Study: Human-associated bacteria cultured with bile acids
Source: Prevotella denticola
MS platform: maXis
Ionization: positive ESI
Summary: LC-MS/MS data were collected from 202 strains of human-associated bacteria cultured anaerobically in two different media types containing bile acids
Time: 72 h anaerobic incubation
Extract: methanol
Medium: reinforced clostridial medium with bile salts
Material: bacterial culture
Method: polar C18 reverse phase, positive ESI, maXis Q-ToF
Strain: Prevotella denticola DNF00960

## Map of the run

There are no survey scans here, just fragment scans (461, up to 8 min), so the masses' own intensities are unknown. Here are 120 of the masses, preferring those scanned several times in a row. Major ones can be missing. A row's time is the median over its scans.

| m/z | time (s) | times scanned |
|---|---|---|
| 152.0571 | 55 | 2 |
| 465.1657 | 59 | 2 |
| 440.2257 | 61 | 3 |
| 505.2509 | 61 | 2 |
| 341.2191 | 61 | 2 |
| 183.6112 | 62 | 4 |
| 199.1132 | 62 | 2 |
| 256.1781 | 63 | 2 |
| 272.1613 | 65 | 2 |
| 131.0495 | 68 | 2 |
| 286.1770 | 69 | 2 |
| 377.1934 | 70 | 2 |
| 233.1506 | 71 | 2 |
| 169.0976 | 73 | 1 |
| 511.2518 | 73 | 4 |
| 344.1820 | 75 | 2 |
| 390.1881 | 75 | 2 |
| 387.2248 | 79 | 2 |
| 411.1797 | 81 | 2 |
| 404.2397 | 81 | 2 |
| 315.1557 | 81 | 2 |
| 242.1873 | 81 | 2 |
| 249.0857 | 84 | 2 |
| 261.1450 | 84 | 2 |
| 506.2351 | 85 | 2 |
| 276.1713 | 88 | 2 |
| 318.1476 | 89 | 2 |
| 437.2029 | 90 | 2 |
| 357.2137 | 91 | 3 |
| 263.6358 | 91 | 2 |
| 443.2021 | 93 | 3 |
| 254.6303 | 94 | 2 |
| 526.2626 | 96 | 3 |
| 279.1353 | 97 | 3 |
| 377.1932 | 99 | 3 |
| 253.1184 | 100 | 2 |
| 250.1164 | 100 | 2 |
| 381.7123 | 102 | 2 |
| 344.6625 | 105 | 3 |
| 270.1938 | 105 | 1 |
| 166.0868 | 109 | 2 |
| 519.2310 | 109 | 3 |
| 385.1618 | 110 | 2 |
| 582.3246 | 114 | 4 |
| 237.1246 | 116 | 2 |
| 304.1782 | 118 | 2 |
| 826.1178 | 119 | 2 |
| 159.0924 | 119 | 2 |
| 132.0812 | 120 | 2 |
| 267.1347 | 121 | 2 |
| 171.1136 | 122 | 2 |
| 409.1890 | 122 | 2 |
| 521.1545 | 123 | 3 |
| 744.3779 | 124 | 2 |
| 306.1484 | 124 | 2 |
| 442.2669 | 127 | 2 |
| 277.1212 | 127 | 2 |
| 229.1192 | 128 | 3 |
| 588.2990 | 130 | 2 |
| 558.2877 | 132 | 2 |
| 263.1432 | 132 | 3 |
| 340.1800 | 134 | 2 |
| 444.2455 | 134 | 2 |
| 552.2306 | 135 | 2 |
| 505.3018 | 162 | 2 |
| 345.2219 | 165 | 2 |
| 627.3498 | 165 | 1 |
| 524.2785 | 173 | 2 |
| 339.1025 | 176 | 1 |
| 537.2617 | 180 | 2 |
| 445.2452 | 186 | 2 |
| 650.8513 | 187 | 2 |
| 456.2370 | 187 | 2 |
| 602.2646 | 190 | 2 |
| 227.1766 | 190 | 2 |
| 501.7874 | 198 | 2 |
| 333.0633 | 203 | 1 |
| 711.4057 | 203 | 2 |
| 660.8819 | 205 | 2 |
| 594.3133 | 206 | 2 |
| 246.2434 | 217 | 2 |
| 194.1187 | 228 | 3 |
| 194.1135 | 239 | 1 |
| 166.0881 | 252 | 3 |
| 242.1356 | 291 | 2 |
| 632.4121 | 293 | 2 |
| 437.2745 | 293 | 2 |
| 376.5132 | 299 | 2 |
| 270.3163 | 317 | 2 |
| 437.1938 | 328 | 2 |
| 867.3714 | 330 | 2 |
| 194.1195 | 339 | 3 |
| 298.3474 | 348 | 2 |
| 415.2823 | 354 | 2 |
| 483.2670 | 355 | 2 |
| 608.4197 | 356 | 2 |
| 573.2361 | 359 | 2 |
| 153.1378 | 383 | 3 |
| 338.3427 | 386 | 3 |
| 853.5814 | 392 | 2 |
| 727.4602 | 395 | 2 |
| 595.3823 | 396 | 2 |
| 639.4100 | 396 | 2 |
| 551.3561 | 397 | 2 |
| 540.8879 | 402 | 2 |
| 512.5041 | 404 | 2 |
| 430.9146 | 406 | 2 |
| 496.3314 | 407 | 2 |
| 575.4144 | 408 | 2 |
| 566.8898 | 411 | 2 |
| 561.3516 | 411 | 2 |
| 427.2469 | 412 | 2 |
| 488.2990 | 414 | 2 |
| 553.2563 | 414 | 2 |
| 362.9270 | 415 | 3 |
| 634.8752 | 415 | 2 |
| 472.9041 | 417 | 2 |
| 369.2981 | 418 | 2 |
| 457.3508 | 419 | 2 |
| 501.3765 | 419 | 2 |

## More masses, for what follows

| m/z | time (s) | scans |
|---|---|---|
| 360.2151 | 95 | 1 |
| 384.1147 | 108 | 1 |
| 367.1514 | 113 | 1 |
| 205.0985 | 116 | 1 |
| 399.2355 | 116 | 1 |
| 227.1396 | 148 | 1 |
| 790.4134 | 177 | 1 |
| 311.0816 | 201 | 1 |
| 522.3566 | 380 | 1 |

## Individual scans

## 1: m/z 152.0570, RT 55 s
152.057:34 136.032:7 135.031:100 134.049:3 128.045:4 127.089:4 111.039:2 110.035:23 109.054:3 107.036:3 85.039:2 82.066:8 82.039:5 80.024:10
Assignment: C5H5N5O, seen as [M+H]+. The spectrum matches guanine, c1(N)nc(=O)c2[nH]cnc2[nH]1 (MSI level 2). Could also be Isoguanine (Nc1nc(=O)[nH]c2nc[nH]c12). Belongs to Organoheterocyclic compounds / Imidazopyrimidines.
Fragment ions:
  m/z 110.035 C4H4N3O+ loss of CH2N2
  m/z 135.031 C5H3N4O+ loss of NH3
  m/z 152.057 precursor

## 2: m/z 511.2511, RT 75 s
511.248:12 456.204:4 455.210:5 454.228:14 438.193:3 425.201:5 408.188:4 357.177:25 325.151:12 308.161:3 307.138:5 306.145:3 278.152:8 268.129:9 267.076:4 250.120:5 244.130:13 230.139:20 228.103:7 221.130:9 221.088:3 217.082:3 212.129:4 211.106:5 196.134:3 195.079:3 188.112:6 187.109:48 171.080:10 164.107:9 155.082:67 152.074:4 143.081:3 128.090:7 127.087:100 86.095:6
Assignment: Tentatively CC(NC(=O)C1CCCN1C(=O)CNC(=O)C1CC(O)CN1C(=O)C1CCCN1C(=O)CN)C(=O)O or a related isomer (C22H34N6O8, [M+H]+). Likely class: Polypeptides.
Fragment ions:
  m/z 127.087 C6H11N2O+
  m/z 155.082 C7H11N2O2+
  m/z 164.107 C10H14NO+
  m/z 171.080 C12H11O+
  m/z 187.109 C8H15N2O3+
  m/z 212.129 C11H18NO3+
  m/z 221.130 C12H17N2O2+
  m/z 228.103 C14H14NO2+
  m/z 244.130 C10H18N3O4+
  m/z 250.120 C12H16N3O3+
  m/z 268.129 C12H18N3O4+
  m/z 325.151 C14H21N4O5+ loss of C8H14N2O3
  m/z 357.177 C15H25N4O6+ loss of C7H10N2O2
  m/z 408.188 C18H26N5O6+ loss of C4H9NO2
  m/z 454.228 C20H32N5O7+ loss of C2H3NO
  m/z 511.248 precursor

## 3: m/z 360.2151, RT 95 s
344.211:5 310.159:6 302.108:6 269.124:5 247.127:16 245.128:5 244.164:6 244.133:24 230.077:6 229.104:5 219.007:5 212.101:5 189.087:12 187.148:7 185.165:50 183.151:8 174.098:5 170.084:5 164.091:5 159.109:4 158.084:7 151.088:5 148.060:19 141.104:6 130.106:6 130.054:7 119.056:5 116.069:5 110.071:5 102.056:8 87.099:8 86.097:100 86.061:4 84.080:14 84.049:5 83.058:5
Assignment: Tentatively Leu-Val-Glu, CC(C)CC(N)C(=O)NC(C(=O)NC(CCC(=O)O)C(=O)O)C(C)C or a related isomer (C16H29N3O6, [M+H]+).
Structure candidates for C16H29N3O6 [M+H]+, most likely first:
  Leu-Val-Glu, CC(C)CC(N)C(=O)NC(C(=O)NC(CCC(=O)O)C(=O)O)C(C)C 0.28
  Ile-Val-Glu, CCC(C)C(N)C(=O)NC(C(=O)NC(CCC(=O)O)C(=O)O)C(C)C 0.13
  not listed 0.59
Fragment ions:
  m/z 84.080 C5H10N+
  m/z 86.061 C4H8NO+
  m/z 86.097 C5H12N+
  m/z 110.071 C5H8N3+
  m/z 148.060 C5H10NO4+
  m/z 164.091 C6H14NO4+ loss of C10H16N2O2
  m/z 185.165 C10H21N2O+ loss of C6H9NO5
  m/z 187.148 C14H19+
  m/z 189.087 C7H13N2O4+ loss of C9H17NO2
  m/z 230.077 C8H12N3O5+ loss of C8H18O
  m/z 244.133 C15H18NO2+
  m/z 245.128 C14H17N2O2+

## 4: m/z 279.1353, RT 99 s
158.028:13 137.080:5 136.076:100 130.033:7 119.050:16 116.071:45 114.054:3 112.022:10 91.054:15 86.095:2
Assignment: [M+H]+ of C14H18N2O4: tyrosyl-proline, NC(Cc1ccc(O)cc1)C(=O)N1CCCC1C(=O)O, or an isomer much like it. Likely class: Carboxylic acids and derivatives.
Fragment ions:
  m/z 91.054 C7H7+ loss of C7H12N2O4
  m/z 116.071 C5H10NO2+ loss of C9H9NO2
  m/z 119.050 C8H7O+ loss of C6H12N2O3
  m/z 136.076 C8H10NO+ loss of C6H9NO3

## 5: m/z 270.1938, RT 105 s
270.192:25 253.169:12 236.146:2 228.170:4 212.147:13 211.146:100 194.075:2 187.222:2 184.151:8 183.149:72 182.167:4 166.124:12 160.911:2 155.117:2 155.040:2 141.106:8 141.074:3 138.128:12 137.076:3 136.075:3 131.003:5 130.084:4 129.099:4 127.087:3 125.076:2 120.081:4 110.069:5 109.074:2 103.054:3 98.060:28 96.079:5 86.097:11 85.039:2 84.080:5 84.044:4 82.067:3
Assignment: Tentatively cyclo(L-Leu-Arg), CC(C)CC1NC(=O)C(CCCNC(=N)N)NC1=O or a related isomer (C12H23N5O2, [M+H]+). Likely class: Carboxylic acids and derivatives.
Structure candidates for C12H23N5O2 [M+H]+, most likely first:
  cyclo(L-Leu-Arg), CC(C)CC1NC(=O)C(CCCNC(=N)N)NC1=O 0.44
  CCC(C)C1NC(=O)C(CCCNC(=N)N)NC1=O (in silico) 0.07
  not listed 0.49
Fragment ions:
  m/z 86.097 C5H12N+ loss of C7H12N4O2
  m/z 98.060 C5H8NO+ loss of C7H16N4O
  m/z 120.081 C8H10N+ loss of C4H14N4O2
  m/z 138.128 C9H16N+ loss of C3H8N4O2
  m/z 166.124 C10H16NO+ loss of C2H8N4O
  m/z 183.149 C10H19N2O+ loss of C2H5N3O
  m/z 211.146 C11H19N2O2+ loss of CH5N3
  m/z 270.192 precursor

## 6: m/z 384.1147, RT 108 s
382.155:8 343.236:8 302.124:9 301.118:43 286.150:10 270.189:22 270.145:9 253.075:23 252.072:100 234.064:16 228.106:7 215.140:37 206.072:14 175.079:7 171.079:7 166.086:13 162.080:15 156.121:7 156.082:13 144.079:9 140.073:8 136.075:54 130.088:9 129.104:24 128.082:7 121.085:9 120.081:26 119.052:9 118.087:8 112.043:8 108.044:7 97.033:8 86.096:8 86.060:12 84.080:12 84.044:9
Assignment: Likely S-N6-succinyladenosine, O=C(O)CC(Nc1ncnc2c1ncn2C1OC(CO)C(O)C1O)C(=O)O (C14H17N5O8, [M+H]+). This scan alone may not settle the call.
Structure candidates for C14H17N5O8 [M+H]+, most likely first:
  S-N6-succinyladenosine, O=C(O)CC(Nc1ncnc2c1ncn2C1OC(CO)C(O)C1O)C(=O)O 0.73
  not listed 0.27
Fragment ions:
  m/z 84.044 C4H6NO+
  m/z 84.080 C5H10N+
  m/z 86.060 C4H8NO+
  m/z 108.044 C6H6NO+
  m/z 118.087 C5H12NO2+
  m/z 120.081 C8H10N+
  m/z 128.082 C5H10N3O+
  m/z 136.075 C8H10NO+
  m/z 162.080 C9H10N2O+•
  m/z 166.086 C9H12NO2+
  m/z 206.072 C13H8N3+
  m/z 234.064 C11H10N2O4+•

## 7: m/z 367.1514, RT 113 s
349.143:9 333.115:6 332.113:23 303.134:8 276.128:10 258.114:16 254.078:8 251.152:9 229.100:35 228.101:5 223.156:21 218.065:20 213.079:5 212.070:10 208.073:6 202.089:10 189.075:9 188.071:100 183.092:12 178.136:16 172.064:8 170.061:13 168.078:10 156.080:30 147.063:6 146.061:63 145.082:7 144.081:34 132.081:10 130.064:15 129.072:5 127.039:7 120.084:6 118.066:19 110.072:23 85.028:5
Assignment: [M+H]+ of C17H22N2O7; best candidate, uncertain: 1-beta-D-Glucopyranosyl-L-tryptophan, NC(Cc1cn(C2OC(CO)C(O)C(O)C2O)c2ccccc12)C(=O)O. Likely class: Nucleoside and nucleotide analogues.
Structure candidates for C17H22N2O7 [M+H]+, most likely first:
  1-beta-D-Glucopyranosyl-L-tryptophan, NC(Cc1cn(C2OC(CO)C(O)C(O)C2O)c2ccccc12)C(=O)O 0.69
  Tryptophan 2-C-mannoside, NC(Cc1c(C2OC(CO)C(O)C(O)C2O)[nH]c2ccccc12)C(=O)O 0.09
  not listed 0.22
Fragment ions:
  m/z 118.066 C8H8N+
  m/z 127.039 C6H7O3+
  m/z 132.081 C9H10N+
  m/z 144.081 C10H10N+
  m/z 146.061 C9H8NO+
  m/z 156.080 C11H10N+
  m/z 168.078 C9H12O3+•
  m/z 170.061 C11H8NO+ loss of C6H15NO6
  m/z 178.136 C12H18O+•
  m/z 183.092 C12H11N2+ loss of C5H12O7
  m/z 188.071 C11H10NO2+ loss of C6H13NO5
  m/z 218.065 C8H12NO6+ loss of C9H11NO
  m/z 223.156 C13H21NO2+•
  m/z 258.114 C15H16NO3+ loss of C2H7NO4
  m/z 303.134 C16H19N2O4+ loss of CH2O2 + H2O
  m/z 332.113 C17H18NO6+ loss of H2O + NH3

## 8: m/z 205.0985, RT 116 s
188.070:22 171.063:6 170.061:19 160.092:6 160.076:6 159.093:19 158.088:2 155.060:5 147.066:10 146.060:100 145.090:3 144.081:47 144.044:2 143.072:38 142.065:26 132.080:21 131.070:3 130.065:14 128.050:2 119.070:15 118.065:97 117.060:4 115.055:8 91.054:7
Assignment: Tryptophan, C11H12N2O2, [M+H]+, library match (level 2). SMILES NC(Cc1c[nH]c2ccccc12)C(=O)O Isomers are not excluded. Class: Organoheterocyclic compounds / Indoles and derivatives.
Fragment ions:
  m/z 91.054 C7H7+ loss of C4H6N2O2
  m/z 115.055 C9H7+ loss of C2H6N2O2
  m/z 118.065 C8H8N+ from *c1c[nH]c2ccccc12
  m/z 130.065 C9H8N+ indolylmethyl (quinolinium)
  m/z 132.080 C9H10N+ from *Cc1c[nH]c2ccccc12
  m/z 142.065 C10H8N+ loss of CH5NO2
  m/z 143.072 C10H9N+•
  m/z 144.081 C10H10N+ loss of CH3NO2
  m/z 146.060 C9H8NO+ loss of C2H5NO
  m/z 170.061 C11H8NO+ loss of H2O + NH3
  m/z 188.070 C11H10NO2+ loss of NH3

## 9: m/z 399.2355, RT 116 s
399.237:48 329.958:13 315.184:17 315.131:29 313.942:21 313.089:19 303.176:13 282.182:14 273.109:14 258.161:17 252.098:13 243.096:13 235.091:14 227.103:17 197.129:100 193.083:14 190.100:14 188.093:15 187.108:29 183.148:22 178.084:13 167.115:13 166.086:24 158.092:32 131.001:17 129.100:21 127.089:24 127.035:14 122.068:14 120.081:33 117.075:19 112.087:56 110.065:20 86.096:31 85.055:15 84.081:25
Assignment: Tentatively Pyroglutamylisoleucylarginine, CCC(C)C(NC(=O)C1CCC(=O)N1)C(=O)NC(CCCN=C(N)N)C(=O)O or a related isomer (C17H30N6O5, [M+H]+). This scan alone may not settle the call.
Structure candidates for C17H30N6O5 [M+H]+, most likely first:
  Pyroglutamylisoleucylarginine, CCC(C)C(NC(=O)C1CCC(=O)N1)C(=O)NC(CCCN=C(N)N)C(=O)O 0.13
  CC(C)CC(NC(=O)C1CCC(=O)N1)C(=O)NC(CCCN=C(N)N)C(=O)O 0.08
  not listed 0.79
Fragment ions:
  m/z 84.081 C5H10N+
  m/z 86.096 C5H12N+
  m/z 112.087 C5H10N3+
  m/z 120.081 C8H10N+
  m/z 158.092 C6H12N3O2+
  m/z 166.086 C9H12NO2+
  m/z 187.108 C8H15N2O3+
  m/z 197.129 C10H17N2O2+
  m/z 227.103 C10H15N2O4+ loss of C7H16N4O
  m/z 243.096 C8H13N5O4+•
  m/z 252.098 C11H14N3O4+ loss of C6H17N3O
  m/z 258.161 C15H20N3O+
  m/z 282.182 C14H24N3O3+ loss of C3H7N3O2
  m/z 399.237 precursor

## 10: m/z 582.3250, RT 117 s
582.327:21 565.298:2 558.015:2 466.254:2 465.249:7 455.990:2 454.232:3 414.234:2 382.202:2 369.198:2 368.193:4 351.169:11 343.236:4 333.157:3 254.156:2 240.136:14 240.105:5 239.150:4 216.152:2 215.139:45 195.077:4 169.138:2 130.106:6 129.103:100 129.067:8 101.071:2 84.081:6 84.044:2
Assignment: Ion C26H44N7O8+, likely [M+H]+ of C26H43N7O8; structure open. Likely class: Polypeptides.
Fragment ions:
  m/z 84.081 C5H10N+
  m/z 129.103 C6H13N2O+
  m/z 215.139 C10H19N2O3+
  m/z 343.236 C16H31N4O4+
  m/z 351.169 C18H25NO6+•
  m/z 368.193 C16H26N5O5+
  m/z 582.327 precursor

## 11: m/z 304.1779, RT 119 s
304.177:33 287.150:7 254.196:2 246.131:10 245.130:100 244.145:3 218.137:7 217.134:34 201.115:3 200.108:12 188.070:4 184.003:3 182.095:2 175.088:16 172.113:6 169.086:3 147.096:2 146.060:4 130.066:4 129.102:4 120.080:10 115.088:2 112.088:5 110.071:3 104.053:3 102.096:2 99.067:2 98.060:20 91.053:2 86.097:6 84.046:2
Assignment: Likely N=C(N)NCCCC1NC(=O)C(Cc2ccccc2)NC1=O or a close isomer (C15H21N5O2, [M+H]+). Likely class: Carboxylic acids and derivatives.
Fragment ions:
  m/z 86.097 C5H12N+
  m/z 98.060 C5H8NO+
  m/z 112.088 C5H10N3+ loss of C10H12N2O2
  m/z 172.113 C12H14N+ loss of C3H8N4O2
  m/z 200.108 C13H14NO+ loss of C2H8N4O
  m/z 217.134 C13H17N2O+ loss of C2H5N3O
  m/z 245.130 C14H17N2O2+ loss of CH5N3
  m/z 287.150 C15H19N4O2+ loss of NH3
  m/z 304.177 precursor

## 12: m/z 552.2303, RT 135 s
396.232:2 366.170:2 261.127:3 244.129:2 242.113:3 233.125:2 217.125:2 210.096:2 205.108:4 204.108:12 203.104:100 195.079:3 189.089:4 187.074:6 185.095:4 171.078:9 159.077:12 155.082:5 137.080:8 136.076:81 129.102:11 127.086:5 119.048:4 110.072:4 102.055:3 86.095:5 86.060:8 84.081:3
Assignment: Tentatively CC(NC(=O)C(N)CC(=O)O)C(=O)NC(Cc1ccc(O)cc1)C(=O)N1CCCC1C(=O)NC(CO)C(=O)O or a related isomer (C24H33N5O10, [M+H]+). Likely class: Polypeptides.
Structure candidates for C24H33N5O10 [M+H]+, most likely first:
  CC(NC(=O)C(N)CC(=O)O)C(=O)NC(Cc1ccc(O)cc1)C(=O)N1CCCC1C(=O)NC(CO)C(=O)O 0.07
  NCC(=O)NC(CCC(=O)O)C(=O)NC(Cc1ccc(O)cc1)C(=O)N1CCCC1C(=O)NC(CO)C(=O)O (in silico) 0.03
  not listed 0.90
Fragment ions:
  m/z 86.060 C4H8NO+
  m/z 110.072 C5H8N3+
  m/z 127.086 C6H11N2O+
  m/z 129.102 C6H13N2O+
  m/z 136.076 C8H10NO+
  m/z 155.082 C7H11N2O2+
  m/z 159.077 C6H11N2O3+
  m/z 203.104 C8H15N2O4+

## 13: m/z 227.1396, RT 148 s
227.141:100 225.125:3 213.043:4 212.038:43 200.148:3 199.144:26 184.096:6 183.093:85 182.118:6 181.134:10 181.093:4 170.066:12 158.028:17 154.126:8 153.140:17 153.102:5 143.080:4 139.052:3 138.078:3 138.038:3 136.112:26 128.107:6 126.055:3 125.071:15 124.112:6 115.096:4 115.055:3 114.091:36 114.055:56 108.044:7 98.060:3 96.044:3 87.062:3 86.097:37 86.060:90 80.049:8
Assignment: Likely cyclo(L-Leu-L-4-Hyp), CC(C)CC1NC(=O)C2CC(O)CN2C1=O or a close isomer (C11H18N2O3, [M+H]+). Likely class: Carboxylic acids and derivatives.
Structure candidates for C11H18N2O3 [M+H]+, most likely first:
  cyclo(L-Leu-L-4-Hyp), CC(C)CC1NC(=O)C2CC(O)CN2C1=O 0.25
  CC(C)CC1NC(=O)C2C(O)CCN2C1=O 0.13
  CCC(C)C1NC(=O)C2CC(O)CN2C1=O 0.05
  not listed 0.57
Fragment ions:
  m/z 80.049 C5H6N+ loss of C6H13NO3
  m/z 86.060 C4H8NO+ loss of C7H11NO2
  m/z 86.097 C5H12N+ loss of C6H7NO3
  m/z 108.044 C6H6NO+ loss of C5H13NO2
  m/z 114.055 C5H8NO2+ loss of C6H11NO
  m/z 114.091 C6H12NO+ loss of C5H7NO2
  m/z 124.112 C8H14N+ loss of C3H5NO3
  m/z 125.071 C6H9N2O+ loss of C5H10O2
  m/z 128.107 C7H14NO+ loss of C4H5NO2
  m/z 136.112 C9H14N+ loss of C2H5NO3
  m/z 153.102 C8H13N2O+ loss of C3H6O2
  m/z 153.140 C9H17N2+ loss of C2H2O3
  m/z 181.134 C10H17N2O+ loss of CH2O2
  m/z 182.118 C10H16NO2+ loss of CH3NO
  m/z 199.144 C10H19N2O2+ loss of CO
  m/z 227.141 precursor

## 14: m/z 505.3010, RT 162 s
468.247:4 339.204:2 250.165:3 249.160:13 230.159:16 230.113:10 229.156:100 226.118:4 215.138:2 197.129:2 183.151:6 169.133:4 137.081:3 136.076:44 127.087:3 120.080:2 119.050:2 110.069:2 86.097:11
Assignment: Tentatively CCC(C)C(NC(=O)C1CCCN1C(=O)C(NC(=O)C(N)Cc1ccc(O)cc1)C(C)CC)C(=O)O or a related isomer (C26H40N4O6, [M+H]+).
Structure candidates for C26H40N4O6 [M+H]+, most likely first:
  CCC(C)C(NC(=O)C1CCCN1C(=O)C(NC(=O)C(N)Cc1ccc(O)cc1)C(C)CC)C(=O)O 0.38
  CCC(C)C(NC(=O)C1CCCN1C(=O)C(CC(C)C)NC(=O)C(N)Cc1ccc(O)cc1)C(=O)O (in silico) 0.03
  CCC(C)C(NC(=O)C(N)Cc1ccc(O)cc1)C(=O)N1CCCC1C(=O)NC(CC(C)C)C(=O)O (in silico) 0.03
  not listed 0.56
Fragment ions:
  m/z 86.097 C5H12N+
  m/z 136.076 C8H10NO+
  m/z 169.133 C9H17N2O+
  m/z 229.156 C11H21N2O3+
  m/z 230.113 C9H16N3O4+
  m/z 249.160 C14H21N2O2+

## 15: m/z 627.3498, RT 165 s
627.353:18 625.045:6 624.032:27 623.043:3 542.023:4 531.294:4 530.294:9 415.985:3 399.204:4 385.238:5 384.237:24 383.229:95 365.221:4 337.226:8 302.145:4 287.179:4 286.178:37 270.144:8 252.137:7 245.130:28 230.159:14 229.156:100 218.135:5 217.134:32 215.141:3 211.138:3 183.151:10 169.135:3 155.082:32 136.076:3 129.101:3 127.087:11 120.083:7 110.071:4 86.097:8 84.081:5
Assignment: Tentatively Isoleucine, L-prolyl-phenylalanyl-prolylglycyl-prolyl-, CCC(C)C(NC(=O)C1CCCN1C(=O)CNC(=O)C1CCCN1C(=O)C(Cc1ccccc1)NC(=O)C1CCCN1)C(=O)O or a related isomer (C32H46N6O7, [M+H]+). Likely class: Polypeptides.
Fragment ions:
  m/z 84.081 C5H10N+
  m/z 86.097 C5H12N+
  m/z 127.087 C6H11N2O+
  m/z 155.082 C7H11N2O2+
  m/z 217.134 C13H17N2O+
  m/z 229.156 C11H21N2O3+
  m/z 245.130 C14H17N2O2+
  m/z 383.229 C18H31N4O5+
  m/z 399.204 C21H27N4O4+
  m/z 531.294 C26H39N6O6+ loss of C6H8O
  m/z 627.353 precursor

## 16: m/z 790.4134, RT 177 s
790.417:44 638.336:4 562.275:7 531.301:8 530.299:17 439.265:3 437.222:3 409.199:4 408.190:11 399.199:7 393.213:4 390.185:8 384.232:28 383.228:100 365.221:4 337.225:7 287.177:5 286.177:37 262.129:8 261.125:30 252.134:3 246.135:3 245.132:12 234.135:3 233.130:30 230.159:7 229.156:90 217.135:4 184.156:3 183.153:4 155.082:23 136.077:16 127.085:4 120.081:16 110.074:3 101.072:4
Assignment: Likely CCC(C)C(NC(=O)C1CCCN1C(=O)CNC(=O)C1CCCN1C(=O)C(Cc1ccccc1)NC(=O)C1CCCN1C(=O)C(N)Cc1ccc(O)cc1)C(=O)O or a close isomer (C41H55N7O9, [M+H]+).
Fragment ions:
  m/z 120.081 C8H10N+
  m/z 136.077 C8H10NO+
  m/z 155.082 C7H11N2O2+
  m/z 217.135 C13H17N2O+
  m/z 229.156 C11H21N2O3+
  m/z 245.132 C19H17+
  m/z 261.125 C14H17N2O3+
  m/z 337.225 C17H29N4O3+
  m/z 390.185 C28H24NO+
  m/z 562.275 C28H40N3O9+
  m/z 790.417 precursor

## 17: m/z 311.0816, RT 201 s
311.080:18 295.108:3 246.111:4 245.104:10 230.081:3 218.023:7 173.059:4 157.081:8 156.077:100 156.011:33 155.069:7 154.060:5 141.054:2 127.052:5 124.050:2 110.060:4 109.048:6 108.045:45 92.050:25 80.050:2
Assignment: Level 2: Sulfadimethoxine | C12H14N4O4S | [M+H]+ | COc1cc(NS(=O)(=O)c2ccc(N)cc2)nc(OC)n1 Could also be Sulfadoxine (COc1ncnc(NS(=O)(=O)c2ccc(N)cc2)c1OC). (Benzenoids / Benzene and substituted derivatives).
Fragment ions:
  m/z 80.050 C5H6N+
  m/z 92.050 C6H6N+
  m/z 108.045 C6H6NO+
  m/z 110.060 C6H8NO+
  m/z 141.054 C7H9O3+ loss of C5H6N4OS
  m/z 156.011 C6H6NO2S+ loss of C6H9N3O2
  m/z 156.077 C6H10N3O2+ loss of C6H5NO2S
  m/z 218.023 C6H8N3O4S+ loss of C6H7N
  m/z 245.104 C12H13N4O2+ loss of H2O2S
  m/z 311.080 precursor

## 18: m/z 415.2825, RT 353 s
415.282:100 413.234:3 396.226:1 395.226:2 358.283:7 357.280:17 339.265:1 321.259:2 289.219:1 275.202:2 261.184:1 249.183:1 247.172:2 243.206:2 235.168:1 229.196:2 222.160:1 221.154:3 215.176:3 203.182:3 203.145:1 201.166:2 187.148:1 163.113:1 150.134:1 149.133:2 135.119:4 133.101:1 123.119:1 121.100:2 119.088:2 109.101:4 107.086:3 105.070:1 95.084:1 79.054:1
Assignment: Tentatively Deoxycholic acid, CC(CCC(=O)O)C1CCC2C3CCC4CC(O)CCC4(C)C3CC(O)C12C or a related isomer (C24H40O4, [M+Na]+). Likely class: Steroids and steroid derivatives.
Structure candidates for C24H40O4 [M+Na]+, most likely first:
  Deoxycholic acid, CC(CCC(=O)O)C1CCC2C3CCC4CC(O)CCC4(C)C3CC(O)C12C 0.28
  ChenoDeoxyCholic acid, CC(CCC(=O)O)C1CCC2C3C(O)CC4CC(O)CCC4(C)C3CCC12C 0.04
  Hyodeoxycholic acid, CC(CCC(=O)O)C1CCC2C3CC(O)C4CC(O)CCC4(C)C3CCC12C 0.03
  CC(CCC(=O)O)C1CC(O)C2C3CCC4CC(O)CCC4(C)C3CCC12C 0.03
  not listed 0.62
Fragment ions:
  m/z 79.054 C6H7+
  m/z 105.070 C8H9+
  m/z 107.086 C8H11+
  m/z 109.101 C8H13+
  m/z 133.101 C10H13+
  m/z 149.133 C11H17+
  m/z 163.113 C11H15O+
  m/z 187.148 C14H19+
  m/z 221.154 C14H21O2+ loss of C10H19NaO2
  m/z 229.196 C17H25+ loss of C7H15NaO4
  m/z 249.183 C14H26NaO2+ loss of C10H14O2
  m/z 275.202 C18H27O2+ loss of C6H13NaO2
  m/z 321.259 C24H33+
  m/z 339.265 C22H36NaO+ loss of C2H4O3
  m/z 357.280 C24H37O2+
  m/z 415.282 precursor

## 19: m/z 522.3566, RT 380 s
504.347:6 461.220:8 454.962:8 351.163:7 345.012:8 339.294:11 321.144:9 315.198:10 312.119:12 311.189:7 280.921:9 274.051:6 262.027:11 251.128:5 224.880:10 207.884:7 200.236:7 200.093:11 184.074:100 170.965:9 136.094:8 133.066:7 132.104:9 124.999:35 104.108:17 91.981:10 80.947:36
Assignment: Level 3: LPC 18:1 | C26H52NO7P | [M+H]+. The chain is known only by its carbons and double bonds.
Fragment ions:
  m/z 104.108 C5H14NO+
  m/z 133.066 C9H9O+
  m/z 184.074 C5H15NO4P+
  m/z 200.093 C9H14NO4+
  m/z 251.128 C14H19O4+
  m/z 339.294 C24H37N+•
  m/z 504.347 C26H51NO6P+ loss of H2O

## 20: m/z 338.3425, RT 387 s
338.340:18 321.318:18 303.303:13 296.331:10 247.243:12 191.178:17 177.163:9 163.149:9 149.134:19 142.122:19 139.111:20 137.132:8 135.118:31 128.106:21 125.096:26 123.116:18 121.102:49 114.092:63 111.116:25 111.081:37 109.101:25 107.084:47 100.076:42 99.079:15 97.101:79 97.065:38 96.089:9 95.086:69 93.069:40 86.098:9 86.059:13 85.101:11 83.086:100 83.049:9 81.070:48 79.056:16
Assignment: C22H43NO, [M+H]+: FA 22:1 amide or an isomer (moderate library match). Belongs to fatty acid amide.
Fragment ions:
  m/z 81.070 C6H9+
  m/z 83.086 C6H11+
  m/z 85.101 C6H13+
  m/z 93.069 C7H9+
  m/z 95.086 C7H11+
  m/z 97.065 C6H9O+
  m/z 97.101 C7H13+
  m/z 100.076 C5H10NO+
  m/z 109.101 C8H13+
  m/z 111.081 C7H11O+
  m/z 111.116 C8H15+
  m/z 114.092 C6H12NO+
  m/z 121.102 C9H13+
  m/z 123.116 C9H15+
  m/z 125.096 C8H13O+
  m/z 135.118 C10H15+
  m/z 137.132 C10H17+
  m/z 139.111 C9H15O+ loss of C13H29N
  m/z 142.122 C8H16NO+ loss of C14H28
  m/z 163.149 C12H19+
  m/z 338.340 precursor

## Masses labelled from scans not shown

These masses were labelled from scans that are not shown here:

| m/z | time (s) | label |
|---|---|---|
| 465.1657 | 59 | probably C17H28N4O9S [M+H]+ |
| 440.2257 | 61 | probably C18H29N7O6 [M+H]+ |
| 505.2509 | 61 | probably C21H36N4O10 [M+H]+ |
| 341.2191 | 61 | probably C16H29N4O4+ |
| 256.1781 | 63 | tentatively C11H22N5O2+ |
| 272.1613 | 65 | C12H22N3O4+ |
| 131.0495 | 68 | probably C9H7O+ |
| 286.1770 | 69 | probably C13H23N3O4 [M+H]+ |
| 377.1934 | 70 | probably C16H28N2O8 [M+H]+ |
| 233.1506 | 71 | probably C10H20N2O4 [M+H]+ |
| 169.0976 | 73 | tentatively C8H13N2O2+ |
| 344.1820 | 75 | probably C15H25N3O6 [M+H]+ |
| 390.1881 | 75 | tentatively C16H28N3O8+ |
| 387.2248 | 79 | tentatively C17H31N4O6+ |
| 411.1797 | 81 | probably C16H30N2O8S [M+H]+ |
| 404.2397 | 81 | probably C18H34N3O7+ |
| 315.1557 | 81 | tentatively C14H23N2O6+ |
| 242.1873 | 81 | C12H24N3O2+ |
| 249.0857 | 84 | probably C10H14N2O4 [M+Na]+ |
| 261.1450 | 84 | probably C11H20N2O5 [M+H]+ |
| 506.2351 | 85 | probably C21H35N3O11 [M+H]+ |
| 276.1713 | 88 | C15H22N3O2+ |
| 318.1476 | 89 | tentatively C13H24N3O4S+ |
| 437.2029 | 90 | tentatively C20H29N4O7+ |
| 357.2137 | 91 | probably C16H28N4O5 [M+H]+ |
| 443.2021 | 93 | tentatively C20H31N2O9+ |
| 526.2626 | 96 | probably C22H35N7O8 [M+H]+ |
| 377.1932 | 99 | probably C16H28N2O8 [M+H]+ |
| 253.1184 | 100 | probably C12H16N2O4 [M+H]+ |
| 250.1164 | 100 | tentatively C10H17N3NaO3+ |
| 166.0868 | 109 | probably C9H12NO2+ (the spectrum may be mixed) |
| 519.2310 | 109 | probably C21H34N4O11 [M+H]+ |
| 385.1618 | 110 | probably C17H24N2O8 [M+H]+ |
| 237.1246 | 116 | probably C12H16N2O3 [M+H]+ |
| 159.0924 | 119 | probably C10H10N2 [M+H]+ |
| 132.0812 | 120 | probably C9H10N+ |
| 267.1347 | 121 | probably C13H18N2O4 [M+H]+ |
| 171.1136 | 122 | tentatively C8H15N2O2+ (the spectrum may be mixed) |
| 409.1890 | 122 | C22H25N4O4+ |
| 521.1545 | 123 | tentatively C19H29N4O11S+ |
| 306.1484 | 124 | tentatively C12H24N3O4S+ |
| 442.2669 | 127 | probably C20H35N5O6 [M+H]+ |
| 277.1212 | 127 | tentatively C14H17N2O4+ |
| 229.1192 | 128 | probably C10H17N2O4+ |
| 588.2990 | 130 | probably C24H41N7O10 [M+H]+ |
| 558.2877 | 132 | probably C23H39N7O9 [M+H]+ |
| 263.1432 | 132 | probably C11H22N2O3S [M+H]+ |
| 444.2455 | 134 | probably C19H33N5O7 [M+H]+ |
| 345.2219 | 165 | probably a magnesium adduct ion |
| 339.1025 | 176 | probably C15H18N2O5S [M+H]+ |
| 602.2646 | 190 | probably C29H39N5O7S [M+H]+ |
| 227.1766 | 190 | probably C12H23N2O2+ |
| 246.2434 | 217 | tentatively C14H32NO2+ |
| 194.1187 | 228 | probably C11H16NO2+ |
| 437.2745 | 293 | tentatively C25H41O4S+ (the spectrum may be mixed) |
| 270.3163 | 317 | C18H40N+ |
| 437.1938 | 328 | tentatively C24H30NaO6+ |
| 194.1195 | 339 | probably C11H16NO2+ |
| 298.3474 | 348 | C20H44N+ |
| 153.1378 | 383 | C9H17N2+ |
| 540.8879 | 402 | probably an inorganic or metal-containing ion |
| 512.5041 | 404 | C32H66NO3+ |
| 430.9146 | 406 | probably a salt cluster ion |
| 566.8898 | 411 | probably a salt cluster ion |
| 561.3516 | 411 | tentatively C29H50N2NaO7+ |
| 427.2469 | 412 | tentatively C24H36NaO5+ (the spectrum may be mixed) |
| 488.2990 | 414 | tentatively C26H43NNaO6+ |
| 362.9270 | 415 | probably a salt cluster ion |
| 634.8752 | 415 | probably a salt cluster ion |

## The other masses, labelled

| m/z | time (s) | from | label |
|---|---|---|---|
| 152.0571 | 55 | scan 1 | putatively guanine or an isomer, C5H5N5O [M+H]+ |
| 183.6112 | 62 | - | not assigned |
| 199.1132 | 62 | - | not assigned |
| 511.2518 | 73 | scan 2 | tentatively CC(NC(=O)C1CCCN1C(=O)CNC(=O)C1CC(O)CN1C(=O)C1CCCN1C(=O)CN)C(=O)O or an isomer, C22H34N6O8 [M+H]+ |
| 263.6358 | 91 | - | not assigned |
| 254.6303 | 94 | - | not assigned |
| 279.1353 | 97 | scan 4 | tyrosyl-proline or an isomer, C14H18N2O4 [M+H]+ |
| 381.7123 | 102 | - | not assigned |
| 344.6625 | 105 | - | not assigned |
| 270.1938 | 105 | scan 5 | tentatively cyclo(L-Leu-Arg) or an isomer, C12H23N5O2 [M+H]+ |
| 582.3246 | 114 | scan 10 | probably C26H43N7O8 [M+H]+ |
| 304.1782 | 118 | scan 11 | likely N=C(N)NCCCC1NC(=O)C(Cc2ccccc2)NC1=O or an isomer, C15H21N5O2 [M+H]+ |
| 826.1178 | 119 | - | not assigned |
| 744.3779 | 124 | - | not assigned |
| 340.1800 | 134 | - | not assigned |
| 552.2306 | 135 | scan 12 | tentatively CC(NC(=O)C(N)CC(=O)O)C(=O)NC(Cc1ccc(O)cc1)C(=O)N1CCCC1C(=O)NC(CO)C(=O)O or an isomer, C24H33N5O10 [M+H]+ |
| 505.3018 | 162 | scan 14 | tentatively CCC(C)C(NC(=O)C1CCCN1C(=O)C(NC(=O)C(N)Cc1ccc(O)cc1)C(C)CC)C(=O)O or an isomer, C26H40N4O6 [M+H]+ |
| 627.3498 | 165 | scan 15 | tentatively Isoleucine, L-prolyl-phenylalanyl-prolylglycyl-prolyl- or an isomer, C32H46N6O7 [M+H]+ |
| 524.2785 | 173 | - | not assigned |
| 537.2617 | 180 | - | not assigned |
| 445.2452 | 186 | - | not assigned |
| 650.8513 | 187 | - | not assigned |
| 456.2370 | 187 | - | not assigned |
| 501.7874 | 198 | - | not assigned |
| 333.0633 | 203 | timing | probably [M+Na]+ of the molecule that gives 311.0816 (putatively Sulfadimethoxine or an isomer), often an added standard |
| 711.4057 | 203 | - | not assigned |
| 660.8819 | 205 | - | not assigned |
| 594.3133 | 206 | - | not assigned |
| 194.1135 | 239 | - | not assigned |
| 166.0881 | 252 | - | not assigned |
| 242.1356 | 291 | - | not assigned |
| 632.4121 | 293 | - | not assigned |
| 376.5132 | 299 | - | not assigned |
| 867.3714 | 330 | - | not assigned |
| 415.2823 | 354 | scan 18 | tentatively Deoxycholic acid or an isomer, C24H40O4 [M+Na]+ |
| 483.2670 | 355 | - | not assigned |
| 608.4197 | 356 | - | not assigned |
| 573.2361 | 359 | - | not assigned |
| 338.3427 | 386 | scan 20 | tentatively FA 22:1 amide or an isomer, C22H43NO [M+H]+, usually a lab contaminant |
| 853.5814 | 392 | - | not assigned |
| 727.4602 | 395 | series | probably a PEG-type polymer or detergent, one of a series with steps of C2H4O |
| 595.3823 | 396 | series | probably a PEG-type polymer or detergent, one of a series with steps of C2H4O |
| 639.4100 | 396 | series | probably a PEG-type polymer or detergent, one of a series with steps of C2H4O |
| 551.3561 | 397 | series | probably a PEG-type polymer or detergent, one of a series with steps of C2H4O |
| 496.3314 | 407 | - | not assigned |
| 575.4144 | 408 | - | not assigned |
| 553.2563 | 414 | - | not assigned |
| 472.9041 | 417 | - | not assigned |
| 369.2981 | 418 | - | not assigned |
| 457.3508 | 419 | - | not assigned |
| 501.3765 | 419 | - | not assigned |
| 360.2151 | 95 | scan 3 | tentatively Leu-Val-Glu or an isomer, C16H29N3O6 [M+H]+ |
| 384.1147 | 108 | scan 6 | likely S-N6-succinyladenosine, C14H17N5O8 [M+H]+ |
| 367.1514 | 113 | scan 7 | tentatively 1-beta-D-Glucopyranosyl-L-tryptophan, C17H22N2O7 [M+H]+ |
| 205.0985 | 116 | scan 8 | putatively Tryptophan, C11H12N2O2 [M+H]+ |
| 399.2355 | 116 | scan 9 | tentatively Pyroglutamylisoleucylarginine or an isomer, C17H30N6O5 [M+H]+ |
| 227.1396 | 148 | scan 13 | likely cyclo(L-Leu-L-4-Hyp) or an isomer, C11H18N2O3 [M+H]+ |
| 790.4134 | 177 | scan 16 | likely CCC(C)C(NC(=O)C1CCCN1C(=O)CNC(=O)C1CCCN1C(=O)C(Cc1ccccc1)NC(=O)C1CCCN1C(=O)C(N)Cc1ccc(O)cc1)C(=O)O or an isomer, C41H55N7O9 [M+H]+ |
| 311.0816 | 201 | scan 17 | putatively Sulfadimethoxine or an isomer, C12H14N4O4S [M+H]+, often an added standard |
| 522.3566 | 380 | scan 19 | LPC 18:1, C26H52NO7P [M+H]+ |

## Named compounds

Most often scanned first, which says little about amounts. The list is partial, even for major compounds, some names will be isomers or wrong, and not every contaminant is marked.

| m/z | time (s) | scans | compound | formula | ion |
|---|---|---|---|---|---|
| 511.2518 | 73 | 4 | tentatively CC(NC(=O)C1CCCN1C(=O)CNC(=O)C1CC(O)CN1C(=O)C1CCCN1C(=O)CN)C(=O)O or an isomer | C22H34N6O8 | [M+H]+ |
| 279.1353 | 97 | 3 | tyrosyl-proline or an isomer | C14H18N2O4 | [M+H]+ |
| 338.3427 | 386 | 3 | tentatively FA 22:1 amide or an isomer, usually a lab contaminant | C22H43NO | [M+H]+ |
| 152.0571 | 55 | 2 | putatively guanine or an isomer | C5H5N5O | [M+H]+ |
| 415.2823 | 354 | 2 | tentatively Deoxycholic acid or an isomer | C24H40O4 | [M+Na]+ |
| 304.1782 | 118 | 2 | likely N=C(N)NCCCC1NC(=O)C(Cc2ccccc2)NC1=O or an isomer | C15H21N5O2 | [M+H]+ |
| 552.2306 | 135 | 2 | tentatively CC(NC(=O)C(N)CC(=O)O)C(=O)NC(Cc1ccc(O)cc1)C(=O)N1CCCC1C(=O)NC(CO)C(=O)O or an isomer | C24H33N5O10 | [M+H]+ |
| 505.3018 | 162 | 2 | tentatively CCC(C)C(NC(=O)C1CCCN1C(=O)C(NC(=O)C(N)Cc1ccc(O)cc1)C(C)CC)C(=O)O or an isomer | C26H40N4O6 | [M+H]+ |
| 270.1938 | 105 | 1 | tentatively cyclo(L-Leu-Arg) or an isomer | C12H23N5O2 | [M+H]+ |
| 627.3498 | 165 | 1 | tentatively Isoleucine, L-prolyl-phenylalanyl-prolylglycyl-prolyl- or an isomer | C32H46N6O7 | [M+H]+ |
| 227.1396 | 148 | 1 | likely cyclo(L-Leu-L-4-Hyp) or an isomer | C11H18N2O3 | [M+H]+ |
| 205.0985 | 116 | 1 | putatively Tryptophan | C11H12N2O2 | [M+H]+ |
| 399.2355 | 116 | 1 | tentatively Pyroglutamylisoleucylarginine or an isomer | C17H30N6O5 | [M+H]+ |
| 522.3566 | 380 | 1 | LPC 18:1 | C26H52NO7P | [M+H]+ |
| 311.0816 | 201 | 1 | putatively Sulfadimethoxine or an isomer, often an added standard | C12H14N4O4S | [M+H]+ |
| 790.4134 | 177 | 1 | likely CCC(C)C(NC(=O)C1CCCN1C(=O)CNC(=O)C1CCCN1C(=O)C(Cc1ccccc1)NC(=O)C1CCCN1C(=O)C(N)Cc1ccc(O)cc1)C(=O)O or an isomer | C41H55N7O9 | [M+H]+ |
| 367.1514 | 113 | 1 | tentatively 1-beta-D-Glucopyranosyl-L-tryptophan | C17H22N2O7 | [M+H]+ |
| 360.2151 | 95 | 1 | tentatively Leu-Val-Glu or an isomer | C16H29N3O6 | [M+H]+ |
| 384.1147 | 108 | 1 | likely S-N6-succinyladenosine | C14H17N5O8 | [M+H]+ |